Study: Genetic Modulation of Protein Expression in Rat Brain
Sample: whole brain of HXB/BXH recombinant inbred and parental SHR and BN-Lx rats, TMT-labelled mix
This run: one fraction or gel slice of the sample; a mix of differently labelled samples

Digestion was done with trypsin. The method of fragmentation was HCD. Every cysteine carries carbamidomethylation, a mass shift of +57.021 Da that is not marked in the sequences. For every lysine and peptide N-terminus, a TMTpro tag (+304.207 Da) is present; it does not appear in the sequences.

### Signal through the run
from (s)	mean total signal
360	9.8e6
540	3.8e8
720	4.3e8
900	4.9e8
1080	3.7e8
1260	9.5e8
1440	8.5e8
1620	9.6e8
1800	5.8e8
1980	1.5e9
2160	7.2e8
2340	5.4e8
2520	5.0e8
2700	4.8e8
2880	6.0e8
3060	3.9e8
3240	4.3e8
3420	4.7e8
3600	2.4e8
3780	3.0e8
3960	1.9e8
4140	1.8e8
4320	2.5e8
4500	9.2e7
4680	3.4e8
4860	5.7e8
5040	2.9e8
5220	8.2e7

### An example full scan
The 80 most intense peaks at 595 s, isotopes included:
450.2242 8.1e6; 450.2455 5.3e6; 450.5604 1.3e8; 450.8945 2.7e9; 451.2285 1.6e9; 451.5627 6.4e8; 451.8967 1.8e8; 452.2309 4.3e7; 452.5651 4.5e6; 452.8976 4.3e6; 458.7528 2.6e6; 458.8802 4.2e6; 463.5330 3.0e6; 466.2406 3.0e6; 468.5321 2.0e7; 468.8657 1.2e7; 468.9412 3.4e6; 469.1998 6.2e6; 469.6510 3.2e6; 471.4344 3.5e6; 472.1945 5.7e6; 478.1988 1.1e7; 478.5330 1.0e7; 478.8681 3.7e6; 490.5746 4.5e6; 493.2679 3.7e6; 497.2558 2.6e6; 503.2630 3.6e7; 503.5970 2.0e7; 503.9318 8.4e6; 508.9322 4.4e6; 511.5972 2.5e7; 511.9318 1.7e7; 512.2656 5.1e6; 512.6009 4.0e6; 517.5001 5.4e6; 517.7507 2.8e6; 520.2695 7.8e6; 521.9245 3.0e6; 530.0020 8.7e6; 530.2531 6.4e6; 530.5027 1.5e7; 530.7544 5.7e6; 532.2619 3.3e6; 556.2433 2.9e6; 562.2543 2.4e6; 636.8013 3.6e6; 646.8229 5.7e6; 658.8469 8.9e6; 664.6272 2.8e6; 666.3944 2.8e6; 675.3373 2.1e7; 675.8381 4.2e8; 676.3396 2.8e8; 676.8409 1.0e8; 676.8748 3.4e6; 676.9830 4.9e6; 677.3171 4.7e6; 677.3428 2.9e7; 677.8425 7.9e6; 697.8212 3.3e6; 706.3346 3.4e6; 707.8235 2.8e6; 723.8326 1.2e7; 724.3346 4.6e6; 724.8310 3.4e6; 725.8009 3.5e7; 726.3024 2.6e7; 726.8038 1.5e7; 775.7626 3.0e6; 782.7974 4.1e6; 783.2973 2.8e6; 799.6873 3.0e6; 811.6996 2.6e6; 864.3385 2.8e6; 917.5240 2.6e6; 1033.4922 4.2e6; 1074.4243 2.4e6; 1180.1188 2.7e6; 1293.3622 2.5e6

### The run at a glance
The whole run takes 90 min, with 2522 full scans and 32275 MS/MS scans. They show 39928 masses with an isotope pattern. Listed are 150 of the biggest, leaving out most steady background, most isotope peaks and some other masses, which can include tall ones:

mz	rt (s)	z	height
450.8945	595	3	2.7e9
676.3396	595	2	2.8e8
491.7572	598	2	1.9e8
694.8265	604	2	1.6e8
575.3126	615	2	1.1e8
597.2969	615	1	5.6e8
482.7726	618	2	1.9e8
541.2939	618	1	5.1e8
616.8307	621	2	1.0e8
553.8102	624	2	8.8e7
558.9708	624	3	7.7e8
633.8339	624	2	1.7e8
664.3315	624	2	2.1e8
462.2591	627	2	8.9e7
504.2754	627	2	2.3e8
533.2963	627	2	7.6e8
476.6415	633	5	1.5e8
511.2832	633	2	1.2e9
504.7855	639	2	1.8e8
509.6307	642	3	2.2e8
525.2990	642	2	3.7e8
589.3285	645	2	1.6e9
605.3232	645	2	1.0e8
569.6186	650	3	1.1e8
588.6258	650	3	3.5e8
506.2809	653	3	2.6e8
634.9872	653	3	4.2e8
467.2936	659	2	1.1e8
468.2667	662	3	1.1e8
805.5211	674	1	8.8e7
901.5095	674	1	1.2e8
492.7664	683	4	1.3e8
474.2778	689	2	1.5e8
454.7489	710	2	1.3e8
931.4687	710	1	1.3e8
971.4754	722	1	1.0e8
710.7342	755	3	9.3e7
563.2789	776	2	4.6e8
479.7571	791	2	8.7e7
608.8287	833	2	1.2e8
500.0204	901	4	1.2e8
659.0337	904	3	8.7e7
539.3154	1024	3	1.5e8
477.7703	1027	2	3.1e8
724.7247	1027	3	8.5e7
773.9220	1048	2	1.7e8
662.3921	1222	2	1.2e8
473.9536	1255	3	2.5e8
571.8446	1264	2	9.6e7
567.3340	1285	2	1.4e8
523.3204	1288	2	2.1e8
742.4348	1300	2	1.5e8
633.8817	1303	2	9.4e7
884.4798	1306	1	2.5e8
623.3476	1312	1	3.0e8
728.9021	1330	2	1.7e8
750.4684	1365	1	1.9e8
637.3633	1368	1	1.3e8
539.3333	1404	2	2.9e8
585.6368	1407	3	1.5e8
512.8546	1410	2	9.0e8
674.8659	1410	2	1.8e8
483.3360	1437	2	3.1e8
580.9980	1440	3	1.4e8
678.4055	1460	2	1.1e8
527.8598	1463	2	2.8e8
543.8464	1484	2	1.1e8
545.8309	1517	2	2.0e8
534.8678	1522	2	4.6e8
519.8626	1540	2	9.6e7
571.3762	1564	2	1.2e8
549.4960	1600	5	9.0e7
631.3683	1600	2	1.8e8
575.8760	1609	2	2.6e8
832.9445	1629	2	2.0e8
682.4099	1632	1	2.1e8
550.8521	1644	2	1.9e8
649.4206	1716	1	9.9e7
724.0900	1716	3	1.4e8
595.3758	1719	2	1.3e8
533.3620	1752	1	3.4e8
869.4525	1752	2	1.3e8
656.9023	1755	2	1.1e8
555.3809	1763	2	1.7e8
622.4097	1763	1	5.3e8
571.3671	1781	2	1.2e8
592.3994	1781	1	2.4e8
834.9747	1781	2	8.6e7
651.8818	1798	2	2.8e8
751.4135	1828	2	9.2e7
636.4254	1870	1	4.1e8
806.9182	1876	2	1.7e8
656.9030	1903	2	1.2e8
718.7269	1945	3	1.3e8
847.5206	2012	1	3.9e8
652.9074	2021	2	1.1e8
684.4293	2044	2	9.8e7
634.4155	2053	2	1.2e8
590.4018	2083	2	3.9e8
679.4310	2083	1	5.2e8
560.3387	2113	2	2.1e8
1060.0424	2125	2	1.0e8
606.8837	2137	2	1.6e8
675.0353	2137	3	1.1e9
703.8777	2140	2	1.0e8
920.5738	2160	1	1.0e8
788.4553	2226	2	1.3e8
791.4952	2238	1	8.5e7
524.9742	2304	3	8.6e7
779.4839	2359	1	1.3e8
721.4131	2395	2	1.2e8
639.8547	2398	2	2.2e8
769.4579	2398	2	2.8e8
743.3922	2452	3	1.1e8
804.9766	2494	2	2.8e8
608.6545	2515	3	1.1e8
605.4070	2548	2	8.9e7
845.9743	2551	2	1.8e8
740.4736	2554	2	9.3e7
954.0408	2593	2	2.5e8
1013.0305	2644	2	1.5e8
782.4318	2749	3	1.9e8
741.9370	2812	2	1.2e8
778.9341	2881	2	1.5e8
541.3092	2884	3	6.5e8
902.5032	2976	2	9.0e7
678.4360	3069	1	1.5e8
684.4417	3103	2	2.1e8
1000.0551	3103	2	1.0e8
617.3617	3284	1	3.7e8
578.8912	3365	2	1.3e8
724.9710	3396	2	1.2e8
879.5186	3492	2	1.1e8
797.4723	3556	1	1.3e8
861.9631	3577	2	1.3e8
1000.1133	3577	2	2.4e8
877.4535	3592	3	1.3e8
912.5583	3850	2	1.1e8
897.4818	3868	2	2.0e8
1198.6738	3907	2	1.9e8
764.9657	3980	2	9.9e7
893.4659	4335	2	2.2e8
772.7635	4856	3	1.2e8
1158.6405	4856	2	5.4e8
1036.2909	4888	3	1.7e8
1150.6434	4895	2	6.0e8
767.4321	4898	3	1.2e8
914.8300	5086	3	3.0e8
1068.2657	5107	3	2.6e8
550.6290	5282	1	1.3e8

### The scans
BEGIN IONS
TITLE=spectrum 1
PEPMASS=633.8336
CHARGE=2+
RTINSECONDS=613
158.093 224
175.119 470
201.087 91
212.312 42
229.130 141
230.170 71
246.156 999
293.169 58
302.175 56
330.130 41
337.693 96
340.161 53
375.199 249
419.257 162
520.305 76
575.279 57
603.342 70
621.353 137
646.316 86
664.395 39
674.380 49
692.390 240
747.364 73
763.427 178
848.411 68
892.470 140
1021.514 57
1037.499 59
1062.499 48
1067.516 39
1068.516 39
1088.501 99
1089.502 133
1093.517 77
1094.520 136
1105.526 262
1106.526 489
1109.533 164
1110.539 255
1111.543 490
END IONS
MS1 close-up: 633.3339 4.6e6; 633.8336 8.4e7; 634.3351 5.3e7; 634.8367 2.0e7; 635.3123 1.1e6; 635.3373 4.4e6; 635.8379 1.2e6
Hits:
1) NTTAAEEAR (prob. 99%)
Protein: Importin 5 (Ipo5, A0ABK0LAL4)
Peak labels:
y1-NH3	158.093
y1	175.119
AE internal	201.087
y2-NH3	229.130
y2	246.156
AEE internal	330.130
y3	375.199
b1	419.257
b2	520.305
y5	575.279
b3-H2O	603.342
b3	621.353
y6	646.316
a4	664.395
b4-H2O	674.380
b4	692.390
y7	747.364
b5	763.427
y8	848.411
b6	892.470
b7	1021.514

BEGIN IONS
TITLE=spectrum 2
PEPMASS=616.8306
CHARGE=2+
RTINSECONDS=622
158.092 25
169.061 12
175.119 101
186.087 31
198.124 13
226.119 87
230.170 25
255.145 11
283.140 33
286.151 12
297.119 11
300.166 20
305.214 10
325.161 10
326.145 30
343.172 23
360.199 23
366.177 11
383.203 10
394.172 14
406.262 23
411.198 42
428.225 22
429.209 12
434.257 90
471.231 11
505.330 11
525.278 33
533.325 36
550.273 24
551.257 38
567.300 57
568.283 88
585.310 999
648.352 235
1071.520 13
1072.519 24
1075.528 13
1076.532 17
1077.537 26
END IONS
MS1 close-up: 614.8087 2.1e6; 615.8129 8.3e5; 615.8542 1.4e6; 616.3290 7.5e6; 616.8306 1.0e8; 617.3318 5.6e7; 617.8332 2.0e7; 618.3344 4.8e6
Hits:
1) EVDPQGQR (prob. 99%)
Protein: Dynamin-1 (Dnm1, P21575)
Peak labels:
y1-NH3	158.092
y1	175.119
QG internal	186.087
PQ-CO internal	198.124
PQ internal	226.119
PQG internal	283.140
y2-NH3	286.151
tag ion	305.214
y3-NH3	343.172
y3	360.199
a1	406.262
PQGQ internal	411.198
b1	434.257
y4-NH3	471.231
a2	505.330
b2	533.325
y5-NH3	568.283
y5	585.310
b3	648.352

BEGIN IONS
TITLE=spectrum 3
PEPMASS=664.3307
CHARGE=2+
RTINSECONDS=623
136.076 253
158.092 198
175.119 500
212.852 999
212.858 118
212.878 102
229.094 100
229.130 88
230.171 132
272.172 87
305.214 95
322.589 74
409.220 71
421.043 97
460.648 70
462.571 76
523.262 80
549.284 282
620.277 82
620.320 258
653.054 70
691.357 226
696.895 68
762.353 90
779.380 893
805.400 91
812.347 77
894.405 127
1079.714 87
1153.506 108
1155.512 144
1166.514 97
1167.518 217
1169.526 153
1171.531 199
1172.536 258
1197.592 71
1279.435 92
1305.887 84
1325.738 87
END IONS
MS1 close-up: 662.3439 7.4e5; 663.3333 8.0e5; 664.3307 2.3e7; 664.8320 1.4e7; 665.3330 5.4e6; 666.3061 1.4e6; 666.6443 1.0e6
Hits:
1) EDAANNYAR (prob. 99%)
Protein: Tubulin alpha-1A chain (Tuba1a, P68370) (or a close relative)
Peak labels:
immonium Y	136.076
y1-NH3	158.092
y1	175.119
NN internal	229.094
y2-NH3	229.130
tag ion	305.214
y3	409.220
y4	523.262
b2	549.284
y5-NH3	620.277
b3	620.320
b4	691.357
y7-NH3	762.353
y7	779.380
b5	805.400
y8	894.405

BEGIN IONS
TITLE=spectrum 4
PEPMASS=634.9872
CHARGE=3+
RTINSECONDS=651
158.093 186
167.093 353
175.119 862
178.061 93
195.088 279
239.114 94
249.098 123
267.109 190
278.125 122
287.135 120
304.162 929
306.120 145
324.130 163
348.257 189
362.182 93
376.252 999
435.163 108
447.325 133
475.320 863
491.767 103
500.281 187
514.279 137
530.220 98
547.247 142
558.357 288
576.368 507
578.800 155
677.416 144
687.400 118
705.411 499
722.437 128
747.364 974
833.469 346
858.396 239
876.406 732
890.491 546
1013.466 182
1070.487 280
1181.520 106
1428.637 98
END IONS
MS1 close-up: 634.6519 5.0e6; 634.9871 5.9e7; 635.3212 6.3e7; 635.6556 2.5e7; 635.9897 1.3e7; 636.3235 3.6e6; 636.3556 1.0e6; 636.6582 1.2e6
Hits:
1) AVTEQGHELSNEER (prob. 99%)
Protein: 14-3-3 protein beta/alpha (Ywhab, P35213)
Peak labels:
y1-NH3	158.093
GH-CO internal	167.093
y1	175.119
GH internal	195.088
HE-CO internal	239.114
HE-H2O internal	249.098
HE internal	267.109
y2-NH3	287.135
y2	304.162
GHE-H2O internal	306.120
GHE internal	324.130
a1	348.257
b1	376.252
a2	447.325
b2	475.320
b7++	514.279
y4-NH3	530.220
y4	547.247
b3-H2O	558.357
b3	576.368
b8++	578.800
a4	677.416
b4-H2O	687.400
b4	705.411
y6	747.364
b5	833.469
y7-H2O	858.396
y7	876.406
b6	890.491
y8	1013.466
y9	1070.487
y10-NH3	1181.520
y12	1428.637

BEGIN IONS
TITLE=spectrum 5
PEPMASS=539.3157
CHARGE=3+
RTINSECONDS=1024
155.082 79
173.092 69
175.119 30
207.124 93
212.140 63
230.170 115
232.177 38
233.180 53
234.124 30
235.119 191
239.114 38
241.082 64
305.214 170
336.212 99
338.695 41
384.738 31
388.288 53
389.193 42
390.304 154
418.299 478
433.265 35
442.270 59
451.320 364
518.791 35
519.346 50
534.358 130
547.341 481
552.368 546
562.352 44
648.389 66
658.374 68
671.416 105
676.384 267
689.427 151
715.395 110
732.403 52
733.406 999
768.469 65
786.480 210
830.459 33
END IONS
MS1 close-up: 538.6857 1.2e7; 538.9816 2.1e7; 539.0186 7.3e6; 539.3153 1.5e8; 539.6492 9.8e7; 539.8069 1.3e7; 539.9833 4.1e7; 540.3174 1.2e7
Hits:
1) LEEGPPHTK (prob. 99%)
Protein: Solute carrier family 12 member 5 (Slc12a5, Q63633) (or a close relative)
Peak labels:
GP internal	155.082
PH-CO internal	207.124
PH internal	235.119
HT internal	239.114
tag ion	305.214
y3-H2O++	336.212
y4-H2O++	384.738
GPPH internal	389.193
a1	390.304
b1	418.299
y5-H2O++	433.265
y5++	442.270
y1	451.320
a2	519.346
y2-H2O	534.358
b2	547.341
y2	552.368
a3	648.389
b3-H2O	658.374
y3-H2O	671.416
b3	676.384
y3	689.427
b4-H2O	715.395
b4	733.406
y4-H2O	768.469
y4	786.480
b5	830.459

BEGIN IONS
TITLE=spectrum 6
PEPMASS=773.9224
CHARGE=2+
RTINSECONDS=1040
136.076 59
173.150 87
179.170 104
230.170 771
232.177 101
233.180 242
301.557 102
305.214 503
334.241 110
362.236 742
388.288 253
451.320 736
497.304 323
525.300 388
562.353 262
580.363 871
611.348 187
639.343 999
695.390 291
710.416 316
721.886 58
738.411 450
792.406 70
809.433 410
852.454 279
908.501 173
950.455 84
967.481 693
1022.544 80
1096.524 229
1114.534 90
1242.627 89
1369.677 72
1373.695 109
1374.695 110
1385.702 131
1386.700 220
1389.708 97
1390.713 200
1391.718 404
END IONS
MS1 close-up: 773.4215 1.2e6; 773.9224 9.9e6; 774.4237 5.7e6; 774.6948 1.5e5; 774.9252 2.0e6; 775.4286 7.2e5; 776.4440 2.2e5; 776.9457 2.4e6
Hits:
1) GYNVNDEK (prob. 99%)
Protein: Brain acid soluble protein 1 (Basp1, Q05175)
Peak labels:
immonium Y	136.076
tag ion	305.214
a1	334.241
b1	362.236
y1	451.320
a2	497.304
b2	525.300
y2-H2O	562.353
y2	580.363
a3	611.348
b3	639.343
y3	695.390
a4	710.416
b4	738.411
y4-NH3	792.406
y4	809.433
b5	852.454
y5	908.501
b6-NH3	950.455
b6	967.481
y6	1022.544
b7	1096.524

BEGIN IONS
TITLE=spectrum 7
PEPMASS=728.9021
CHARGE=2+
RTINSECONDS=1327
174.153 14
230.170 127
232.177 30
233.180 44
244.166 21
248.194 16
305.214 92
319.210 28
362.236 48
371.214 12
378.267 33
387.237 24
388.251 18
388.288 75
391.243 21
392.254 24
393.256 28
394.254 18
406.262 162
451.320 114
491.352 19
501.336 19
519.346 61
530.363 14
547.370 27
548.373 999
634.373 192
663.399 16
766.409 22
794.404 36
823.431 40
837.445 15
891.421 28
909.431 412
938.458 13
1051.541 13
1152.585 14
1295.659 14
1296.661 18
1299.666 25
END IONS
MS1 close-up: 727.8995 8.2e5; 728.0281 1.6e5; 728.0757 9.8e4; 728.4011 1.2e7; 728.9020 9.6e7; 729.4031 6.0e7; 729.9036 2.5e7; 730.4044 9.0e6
Hits:
1) TLDCDPK (prob. 99%)
Protein: Glutamine synthetase (Glul, P09606)
Peak labels:
tag ion	305.214
a1	378.267
b1	406.262
y1	451.320
a2	491.352
b2-H2O	501.336
b2	519.346
y2-H2O	530.363
y2	548.373
b3	634.373
y3	663.399
a4	766.409
b4	794.404
y4	823.431
b5-H2O	891.421
b5	909.431
y5	938.458
y6	1051.541

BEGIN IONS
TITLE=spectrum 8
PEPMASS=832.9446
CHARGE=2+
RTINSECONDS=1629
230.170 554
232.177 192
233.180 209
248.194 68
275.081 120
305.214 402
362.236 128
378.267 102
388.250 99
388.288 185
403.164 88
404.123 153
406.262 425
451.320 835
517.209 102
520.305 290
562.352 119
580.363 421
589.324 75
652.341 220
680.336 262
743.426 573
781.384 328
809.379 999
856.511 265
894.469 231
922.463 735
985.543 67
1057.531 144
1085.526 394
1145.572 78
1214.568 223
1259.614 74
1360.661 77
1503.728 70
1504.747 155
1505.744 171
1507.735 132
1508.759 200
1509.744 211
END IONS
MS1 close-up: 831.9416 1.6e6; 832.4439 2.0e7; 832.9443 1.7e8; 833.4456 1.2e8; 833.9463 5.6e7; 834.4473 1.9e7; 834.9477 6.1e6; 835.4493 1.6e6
Hits:
1) TNCELYEK (prob. 99%)
Protein: Albumin (Alb, P02770)
Peak labels:
NC internal	275.081
tag ion	305.214
a1	378.267
CEL internal	403.164
NCE internal	404.123
b1	406.262
y1	451.320
NCEL internal	517.209
b2	520.305
y2-H2O	562.352
y2	580.363
a3	652.341
b3	680.336
y3	743.426
a4	781.384
b4	809.379
y4	856.511
a5	894.469
b5	922.463
a6	1057.531
b6	1085.526
b7	1214.568

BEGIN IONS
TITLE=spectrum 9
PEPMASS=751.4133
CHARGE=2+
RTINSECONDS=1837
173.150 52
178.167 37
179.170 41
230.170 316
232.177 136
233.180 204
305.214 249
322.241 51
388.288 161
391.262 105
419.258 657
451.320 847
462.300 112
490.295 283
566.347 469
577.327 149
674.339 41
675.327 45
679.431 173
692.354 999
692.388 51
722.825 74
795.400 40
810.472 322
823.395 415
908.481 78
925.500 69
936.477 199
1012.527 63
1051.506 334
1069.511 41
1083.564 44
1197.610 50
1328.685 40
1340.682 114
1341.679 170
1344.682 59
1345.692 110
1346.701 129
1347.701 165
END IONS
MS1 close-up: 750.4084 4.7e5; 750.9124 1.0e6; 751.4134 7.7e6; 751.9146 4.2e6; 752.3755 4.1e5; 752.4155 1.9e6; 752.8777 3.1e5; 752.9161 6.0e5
Hits:
1) NASDMIDK (prob. 99%)
Protein: ATP synthase F(1) complex subunit gamma, mitochondrial (Atp5f1c, P35435)
Peak labels:
tag ion	305.214
a1	391.262
b1	419.258
y1	451.320
a2	462.300
b2	490.295
y2	566.347
b3	577.327
b4-H2O	674.339
b4-NH3	675.327
y3	679.431
b4	692.354
a5	795.400
y4	810.472
b5	823.395
a6	908.481
y5	925.500
b6	936.477
y6	1012.527
b7	1051.506
y7	1083.564

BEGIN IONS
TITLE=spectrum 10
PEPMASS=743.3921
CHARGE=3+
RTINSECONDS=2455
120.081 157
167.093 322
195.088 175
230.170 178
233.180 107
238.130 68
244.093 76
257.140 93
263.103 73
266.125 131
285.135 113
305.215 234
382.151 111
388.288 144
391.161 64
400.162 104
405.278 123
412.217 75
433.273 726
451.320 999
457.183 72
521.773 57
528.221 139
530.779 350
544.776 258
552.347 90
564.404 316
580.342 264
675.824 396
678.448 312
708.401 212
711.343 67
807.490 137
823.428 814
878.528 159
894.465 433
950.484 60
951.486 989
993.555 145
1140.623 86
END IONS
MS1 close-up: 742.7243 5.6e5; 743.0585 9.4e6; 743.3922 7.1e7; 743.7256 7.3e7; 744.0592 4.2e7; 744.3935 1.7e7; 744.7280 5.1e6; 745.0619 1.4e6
Hits:
1) QFQDAGHFDAENIK (prob. 99%)
Protein: Spectrin alpha chain, non-erythrocytic 1 (Sptan1, P16086)
Peak labels:
immonium F	120.081
GH-CO internal	167.093
GH internal	195.088
QD internal	244.093
HF-CO internal	257.140
FD internal	263.103
AGH internal	266.125
HF internal	285.135
tag ion	305.215
FQD internal	391.161
HFD internal	400.162
a1	405.278
b1	433.273
y1	451.320
GHFD internal	457.183
b7++	544.776
a2	552.347
y2	564.404
b2	580.342
b9++	675.824
y3	678.448
b3	708.401
b10++	711.343
y4	807.490
b4	823.428
y5	878.528
b5	894.465
b6	951.486
y6	993.555
y7	1140.623

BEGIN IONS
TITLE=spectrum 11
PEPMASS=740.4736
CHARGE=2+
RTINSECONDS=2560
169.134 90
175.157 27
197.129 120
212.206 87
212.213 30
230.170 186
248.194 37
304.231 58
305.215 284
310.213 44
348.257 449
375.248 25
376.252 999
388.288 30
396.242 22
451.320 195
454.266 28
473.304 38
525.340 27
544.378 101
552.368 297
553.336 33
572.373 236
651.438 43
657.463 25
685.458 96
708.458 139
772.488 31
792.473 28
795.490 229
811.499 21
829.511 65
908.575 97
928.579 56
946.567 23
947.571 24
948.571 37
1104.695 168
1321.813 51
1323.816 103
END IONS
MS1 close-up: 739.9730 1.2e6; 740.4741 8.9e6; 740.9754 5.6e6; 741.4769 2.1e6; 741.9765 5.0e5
Hits:
1) APVISGVTK (prob. 99%)
Protein: Tubulin polymerization-promoting protein (Tppp, D3ZQL7)
Peak labels:
PV-CO internal	169.134
PV internal	197.129
tag ion	305.215
PVI internal	310.213
a1	348.257
b1	376.252
y1	451.320
PVISG internal	454.266
b2	473.304
a3	544.378
y2	552.368
PVISGV internal	553.336
b3	572.373
y3	651.438
a4	657.463
b4	685.458
y4	708.458
b5	772.488
y5	795.490
b6-H2O	811.499
b6	829.511
y6	908.575
b7	928.579
y8	1104.695

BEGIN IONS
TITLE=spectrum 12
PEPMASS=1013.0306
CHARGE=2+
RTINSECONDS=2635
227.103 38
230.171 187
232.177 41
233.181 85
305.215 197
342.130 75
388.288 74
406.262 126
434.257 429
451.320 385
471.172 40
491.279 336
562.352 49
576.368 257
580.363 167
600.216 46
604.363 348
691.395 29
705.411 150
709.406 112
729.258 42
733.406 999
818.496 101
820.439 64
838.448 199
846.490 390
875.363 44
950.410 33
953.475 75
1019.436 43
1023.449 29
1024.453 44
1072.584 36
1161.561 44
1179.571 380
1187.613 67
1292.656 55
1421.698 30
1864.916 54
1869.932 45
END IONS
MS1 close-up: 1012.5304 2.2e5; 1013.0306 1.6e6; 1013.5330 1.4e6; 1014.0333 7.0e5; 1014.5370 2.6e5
Hits:
1) EGLELPEDEEEK (prob. 99%)
Protein: Heat shock protein HSP 90-alpha (Hsp90aa1, P82995) (or a close relative)
Peak labels:
PE internal	227.103
tag ion	305.215
PED internal	342.130
a1	406.262
b1	434.257
y1	451.320
PEDE internal	471.172
b2	491.279
y2-H2O	562.352
a3	576.368
y2	580.363
PEDEE internal	600.216
b3	604.363
y3-H2O	691.395
a4	705.411
y3	709.406
PEDEEE internal	729.258
b4	733.406
a5	818.496
y4-H2O	820.439
y4	838.448
b5	846.490
y5	953.475
b7	1072.584
y7-H2O	1161.561
y7	1179.571
b8	1187.613
y8	1292.656
y9	1421.698

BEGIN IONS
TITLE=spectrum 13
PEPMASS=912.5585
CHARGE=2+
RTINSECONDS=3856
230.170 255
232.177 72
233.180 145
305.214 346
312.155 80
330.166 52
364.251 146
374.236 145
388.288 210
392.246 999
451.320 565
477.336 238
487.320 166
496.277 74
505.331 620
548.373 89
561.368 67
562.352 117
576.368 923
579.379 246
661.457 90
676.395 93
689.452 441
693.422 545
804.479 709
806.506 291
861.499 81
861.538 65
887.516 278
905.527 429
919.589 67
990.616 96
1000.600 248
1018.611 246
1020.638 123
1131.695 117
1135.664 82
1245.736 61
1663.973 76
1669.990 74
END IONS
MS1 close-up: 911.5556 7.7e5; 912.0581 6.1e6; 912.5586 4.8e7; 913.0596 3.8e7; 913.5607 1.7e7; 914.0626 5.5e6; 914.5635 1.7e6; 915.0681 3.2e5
Hits:
1) VTALIESLNQK (prob. 99%)
Protein: DnaJ (Hsp40) homolog, subfamily B, member 12 (Dnajb12, Q5FVC4)
Peak labels:
tag ion	305.214
IES-H2O internal	312.155
IES internal	330.166
y1	451.320
a2	477.336
b2-H2O	487.320
b2	505.331
a3	548.373
y2-H2O	561.368
y2-NH3	562.352
b3	576.368
y2	579.379
a4	661.457
y3-NH3	676.395
b4	689.452
y3	693.422
y4	806.506
a7	990.616
b7-H2O	1000.600
b7	1018.611
b8	1131.695
y7	1135.664
b9	1245.736

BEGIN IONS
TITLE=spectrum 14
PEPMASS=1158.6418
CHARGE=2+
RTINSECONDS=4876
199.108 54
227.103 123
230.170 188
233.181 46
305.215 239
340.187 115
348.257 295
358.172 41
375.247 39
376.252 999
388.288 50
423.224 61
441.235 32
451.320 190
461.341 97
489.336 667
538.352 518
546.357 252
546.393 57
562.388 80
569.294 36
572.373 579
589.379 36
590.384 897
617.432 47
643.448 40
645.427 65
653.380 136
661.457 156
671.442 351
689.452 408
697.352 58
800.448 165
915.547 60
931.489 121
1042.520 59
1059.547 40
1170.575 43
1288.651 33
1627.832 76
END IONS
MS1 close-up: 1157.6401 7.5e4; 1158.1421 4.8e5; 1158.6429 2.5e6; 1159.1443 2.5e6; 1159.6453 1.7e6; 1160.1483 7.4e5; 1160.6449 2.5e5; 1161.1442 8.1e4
Hits:
1) ALTVPELTQQMFDSK (prob. 99%)
Protein: Tubulin beta-2A chain (Tubb2a, P85108) (or a close relative)
Peak labels:
PE-CO internal	199.108
PE internal	227.103
tag ion	305.215
PEL internal	340.187
a1	348.257
TQQ internal	358.172
b1	376.252
PELT internal	441.235
y1	451.320
a2	461.341
b2	489.336
y2	538.352
a3	562.388
PELTQ internal	569.294
b3-H2O	572.373
b3	590.384
y3	653.380
a4	661.457
b4-H2O	671.442
b4	689.452
PELTQQ internal	697.352
y4	800.448
b6	915.547
y5	931.489
y6-NH3	1042.520
y6	1059.547
y7-NH3	1170.575
y8	1288.651
y11	1627.832

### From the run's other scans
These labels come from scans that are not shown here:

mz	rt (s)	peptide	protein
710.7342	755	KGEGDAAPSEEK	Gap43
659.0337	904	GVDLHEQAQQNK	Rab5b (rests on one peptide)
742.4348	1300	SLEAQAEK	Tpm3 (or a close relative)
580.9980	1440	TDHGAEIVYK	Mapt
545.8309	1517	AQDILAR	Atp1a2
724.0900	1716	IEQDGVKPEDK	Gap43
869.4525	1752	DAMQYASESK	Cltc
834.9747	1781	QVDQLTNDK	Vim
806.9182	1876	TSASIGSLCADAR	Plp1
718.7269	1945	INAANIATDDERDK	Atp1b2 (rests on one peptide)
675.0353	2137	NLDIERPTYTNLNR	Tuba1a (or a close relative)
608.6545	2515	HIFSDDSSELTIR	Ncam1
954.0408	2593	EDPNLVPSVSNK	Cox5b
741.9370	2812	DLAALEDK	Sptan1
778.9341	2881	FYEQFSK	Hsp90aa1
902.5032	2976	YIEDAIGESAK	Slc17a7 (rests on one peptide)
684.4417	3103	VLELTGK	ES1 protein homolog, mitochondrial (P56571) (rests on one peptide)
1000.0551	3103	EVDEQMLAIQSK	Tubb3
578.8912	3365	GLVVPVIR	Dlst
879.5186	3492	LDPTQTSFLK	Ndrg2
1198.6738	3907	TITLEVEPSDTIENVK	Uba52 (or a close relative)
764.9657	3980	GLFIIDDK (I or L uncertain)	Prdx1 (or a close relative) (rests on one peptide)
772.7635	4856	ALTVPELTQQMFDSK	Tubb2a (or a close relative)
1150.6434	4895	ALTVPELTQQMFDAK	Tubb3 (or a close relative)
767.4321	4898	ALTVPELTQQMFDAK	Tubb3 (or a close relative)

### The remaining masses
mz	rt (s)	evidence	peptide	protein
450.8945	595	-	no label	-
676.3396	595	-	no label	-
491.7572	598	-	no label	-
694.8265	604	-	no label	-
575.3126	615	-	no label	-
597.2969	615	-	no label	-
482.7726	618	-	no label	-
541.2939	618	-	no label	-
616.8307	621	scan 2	EVDPQGQR	Dnm1
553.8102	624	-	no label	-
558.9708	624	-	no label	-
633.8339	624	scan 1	NTTAAEEAR	Ipo5
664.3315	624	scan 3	EDAANNYAR	Tuba1a (or a close relative)
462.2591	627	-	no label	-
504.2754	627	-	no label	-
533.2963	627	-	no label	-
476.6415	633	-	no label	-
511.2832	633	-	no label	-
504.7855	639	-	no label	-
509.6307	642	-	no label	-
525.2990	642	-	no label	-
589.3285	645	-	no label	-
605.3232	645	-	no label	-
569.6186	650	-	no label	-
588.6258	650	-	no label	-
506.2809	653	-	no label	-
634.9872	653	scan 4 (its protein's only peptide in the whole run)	AVTEQGHELSNEER	Ywhab (rests on one peptide)
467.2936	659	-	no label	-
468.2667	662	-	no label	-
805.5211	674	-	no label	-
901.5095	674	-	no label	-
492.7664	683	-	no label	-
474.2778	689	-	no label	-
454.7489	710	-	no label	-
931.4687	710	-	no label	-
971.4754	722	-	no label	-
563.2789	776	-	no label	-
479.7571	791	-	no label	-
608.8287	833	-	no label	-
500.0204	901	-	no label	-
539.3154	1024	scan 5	LEEGPPHTK	Slc12a5 (or a close relative)
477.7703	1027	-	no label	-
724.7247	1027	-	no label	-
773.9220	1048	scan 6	GYNVNDEK	Basp1
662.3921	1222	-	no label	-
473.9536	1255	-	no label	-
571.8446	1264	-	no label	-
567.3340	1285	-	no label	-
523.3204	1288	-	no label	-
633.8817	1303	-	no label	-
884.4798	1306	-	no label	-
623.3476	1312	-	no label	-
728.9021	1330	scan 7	TLDCDPK	Glul
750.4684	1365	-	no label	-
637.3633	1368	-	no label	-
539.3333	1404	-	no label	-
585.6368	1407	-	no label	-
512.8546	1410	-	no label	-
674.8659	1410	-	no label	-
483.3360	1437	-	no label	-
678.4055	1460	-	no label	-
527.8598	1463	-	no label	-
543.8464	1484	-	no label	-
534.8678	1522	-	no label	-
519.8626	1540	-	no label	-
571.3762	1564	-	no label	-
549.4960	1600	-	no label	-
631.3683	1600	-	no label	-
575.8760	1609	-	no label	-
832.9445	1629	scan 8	TNCELYEK	Alb
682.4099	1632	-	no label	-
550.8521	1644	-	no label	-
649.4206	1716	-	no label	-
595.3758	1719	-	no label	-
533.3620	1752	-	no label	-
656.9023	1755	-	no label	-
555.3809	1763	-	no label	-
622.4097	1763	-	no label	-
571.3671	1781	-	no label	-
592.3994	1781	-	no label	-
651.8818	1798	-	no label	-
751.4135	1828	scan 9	NASDMIDK	Atp5f1c
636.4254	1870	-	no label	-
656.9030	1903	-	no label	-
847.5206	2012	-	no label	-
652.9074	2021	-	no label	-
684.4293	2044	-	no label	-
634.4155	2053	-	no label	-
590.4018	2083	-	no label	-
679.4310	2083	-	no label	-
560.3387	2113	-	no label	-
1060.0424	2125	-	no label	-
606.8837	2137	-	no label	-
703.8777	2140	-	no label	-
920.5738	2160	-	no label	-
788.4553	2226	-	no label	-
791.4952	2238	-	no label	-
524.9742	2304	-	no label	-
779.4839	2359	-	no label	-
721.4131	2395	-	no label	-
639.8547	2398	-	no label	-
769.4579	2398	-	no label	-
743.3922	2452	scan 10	QFQDAGHFDAENIK	Sptan1
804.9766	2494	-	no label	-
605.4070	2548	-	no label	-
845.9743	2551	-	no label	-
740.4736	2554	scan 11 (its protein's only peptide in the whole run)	APVISGVTK	Tppp (rests on one peptide)
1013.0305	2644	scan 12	EGLELPEDEEEK	Hsp90aa1 (or a close relative)
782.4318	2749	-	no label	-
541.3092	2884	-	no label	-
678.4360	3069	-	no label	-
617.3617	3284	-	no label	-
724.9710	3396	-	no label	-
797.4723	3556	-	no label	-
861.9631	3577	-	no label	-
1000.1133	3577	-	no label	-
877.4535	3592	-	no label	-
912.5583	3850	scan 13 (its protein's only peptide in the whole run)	VTALIESLNQK	Dnajb12 (rests on one peptide)
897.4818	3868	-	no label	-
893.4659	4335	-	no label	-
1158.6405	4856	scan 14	ALTVPELTQQMFDSK	Tubb2a (or a close relative)
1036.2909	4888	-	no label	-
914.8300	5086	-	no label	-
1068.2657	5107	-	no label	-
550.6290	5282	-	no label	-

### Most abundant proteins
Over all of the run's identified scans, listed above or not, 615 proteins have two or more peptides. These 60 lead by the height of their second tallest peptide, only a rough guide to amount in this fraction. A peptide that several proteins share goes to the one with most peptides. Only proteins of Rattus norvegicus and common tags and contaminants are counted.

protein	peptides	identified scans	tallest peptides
Tubulin alpha-1A chain (Tuba1a, P68370) (or a close relative)	7	37	1.1e9 2.1e8 1.4e6
Heat shock protein HSP 90-alpha (Hsp90aa1, P82995)	5	15	1.5e8 1.5e8 2.0e6
Spectrin alpha chain, non-erythrocytic 1 (Sptan1, P16086)	14	37	1.2e8 1.1e8 7.9e7
Tubulin beta-3 chain (Tubb3, Q4QRB4)	12	44	6.0e8 1.0e8 1.5e7
ATP synthase F(1) complex catalytic subunit beta, mitochondrial (Atp5f1b, P10719)	5	26	3.7e8 1.0e8 3.0e6
Isoform 3 of Tropomyosin alpha-3 chain (Tpm3, Q63610-3) (or a close relative)	4	9	1.5e8 1.0e8 7.9e7
Neuromodulin (Gap43, P07936)	4	9	1.4e8 9.3e7 1.8e7
Microtubule-associated protein 2 (Map2, P15146)	7	19	7.0e7 6.1e7 2.3e7
Neurofilament medium polypeptide (Nefm, P12839)	5	9	1.1e8 5.4e7 2.2e6
Isoform 4 of Tropomyosin alpha-1 chain (Tpm1, P04692-4) (or a close relative)	2	6	7.8e7 5.4e7
Clathrin heavy chain 1 (Cltc, P11442)	9	22	1.3e8 5.2e7 8.4e6
14-3-3 protein theta (Ywhaq, P68255)	5	34	6.8e7 5.1e7 1.8e6
Albumin (Alb, P02770)	15	23	2.0e8 4.7e7 1.3e7
Solute carrier family 12 member 5 (Slc12a5, Q63633)	3	11	1.5e8 4.6e7 5.6e6
SERPINE1 mRNA-binding protein 1 (Serbp1, Q6AXS5)	4	8	4.3e7 4.1e7 2.5e7
Microtubule-associated protein 1B (Map1b, P15205)	8	14	6.2e7 4.0e7 1.0e6
Ubiquitin-ribosomal protein eL40 fusion protein (Uba52, P62986) (or a close relative)	3	21	1.9e8 3.4e7 3.0e5
Cytoplasmic dynein 1 heavy chain 1 (Dync1h1, P38650)	10	18	3.4e7 3.4e7 6.8e6
Fructose-bisphosphate aldolase C (Aldoc, P09117)	6	15	3.5e7 3.3e7 1.4e7
Myosin-10 (Myh10, Q9JLT0)	6	7	6.7e7 3.0e7 1.1e6
Pyruvate dehydrogenase E1 component subunit alpha, somatic form, mitochondrial (Pdha1, P26284)	3	7	3.0e7 2.9e7 9.5e5
Calcium/calmodulin-dependent protein kinase type II subunit alpha (Camk2a, P11275)	3	7	7.8e7 2.9e7 4.4e5
Ras-related protein Rab-7a (Rab7a, P09527)	4	12	5.7e7 2.6e7 5.4e6
Dynamin-1 (Dnm1, P21575)	7	10	1.0e8 2.6e7 1.8e7
Small ribosomal subunit protein uS3 (Rps3, P62909)	2	3	3.3e7 2.6e7
Plasma membrane calcium-transporting ATPase 2 (Atp2b2, P11506)	6	23	3.0e7 2.5e7 7.9e6
Neurofilament light polypeptide (Nefl, P19527)	6	12	4.9e7 2.5e7 1.5e7
Myc box-dependent-interacting protein 1 (Bin1, O08839)	2	3	3.9e7 2.5e7
Neural cell adhesion molecule 1 (Ncam1, P13596)	3	21	1.1e8 2.3e7 4.2e6
AP-2 complex subunit mu (Ap2m1, P84092)	2	17	7.2e7 2.2e7
AP-2 complex subunit alpha (Ap2a1, A0A8I6A4J2)	8	11	2.6e7 2.0e7 4.6e6
WD repeat-containing protein 1 (Wdr1, Q5RKI0)	4	10	4.8e7 2.0e7 1.8e7
Spectrin beta chain (Sptbn1, A6JQC5)	9	26	3.4e7 1.9e7 1.2e7
ATP synthase F(1) complex subunit alpha, mitochondrial (Atp5f1a, P15999)	6	12	5.9e7 1.9e7 1.7e7
Tropomodulin-2 (Tmod2, P70566)	2	4	6.4e7 1.9e7
Neural cell adhesion molecule 2 (Ncam2, Q6RKB3)	2	4	3.0e7 1.8e7
UTP--glucose-1-phosphate uridylyltransferase (Ugp2, A0A9K3Y8H8)	4	9	2.2e7 1.7e7 2.6e6
Disks large homolog 2 (Dlg2, Q63622)	3	6	4.1e7 1.7e7 1.3e7
Myelin proteolipid protein (Plp1, P60203)	3	16	1.7e8 1.6e7 5.3e5
Syntaxin-binding protein 1 (Stxbp1, P61765)	8	13	2.2e7 1.6e7 5.4e6
Microtubule-actin cross-linking factor 1 (Macf1, D3ZHV2)	7	11	1.8e7 1.6e7 1.0e7
A-type potassium channel modulatory protein DPP6 (Dpp6, P46101)	6	11	4.4e7 1.6e7 8.4e6
L-lactate dehydrogenase B chain (Ldhb, P42123)	3	5	2.7e7 1.6e7 5.4e6
Annexin A5 (Anxa5, P14668)	3	7	5.5e7 1.5e7 3.4e6
Glial fibrillary acidic protein (Gfap, P47819)	2	7	1.9e7 1.5e7
Sodium/potassium-transporting ATPase subunit alpha-2 (Atp1a2, P06686)	3	10	2.0e8 1.4e7 5.1e6
Prohibitin 1 (Phb1, P67779)	3	4	1.5e7 1.4e7 1.8e6
Lamin-B1 (Lmnb1, P70615)	4	10	2.4e7 1.3e7 5.0e6
Dihydrolipoyl dehydrogenase, mitochondrial (Dld, Q6P6R2)	3	9	3.1e7 1.3e7 1.1e7
Cytoplasmic FMR1-interacting protein (Cyfip2, A0A0G2JT63)	6	15	4.3e7 1.2e7 1.0e7
14-3-3 protein epsilon (Ywhae, P62260)	3	13	2.0e7 1.2e7 5.4e6
Reticulon-4 (Rtn4, Q9JK11)	5	8	1.9e7 1.2e7 7.9e6
Plectin (Plec, P30427)	10	18	1.3e7 1.1e7 8.4e6
AP-2 complex subunit beta (Ap2b1, P62944)	6	12	8.2e7 1.1e7 6.2e6
Protein phosphatase 3 catalytic subunit alpha (Ppp3ca, P63329)	5	10	1.1e7 1.0e7 2.7e6
Catenin alpha-2 (Ctnna2, A0ABK0LFY4)	4	9	1.1e7 1.0e7 4.8e6
Importin 5 (Ipo5, A0ABK0LAL4)	5	8	1.7e8 1.0e7 5.5e5
Vimentin (Vim, P31000)	5	7	8.6e7 1.0e7 3.8e6
SRC kinase signaling inhibitor 1 (Srcin1, Q9QXY2)	3	6	2.2e7 1.0e7 1.1e6
CD9 antigen (Cd9, P40241)	2	6	6.3e7 1.0e7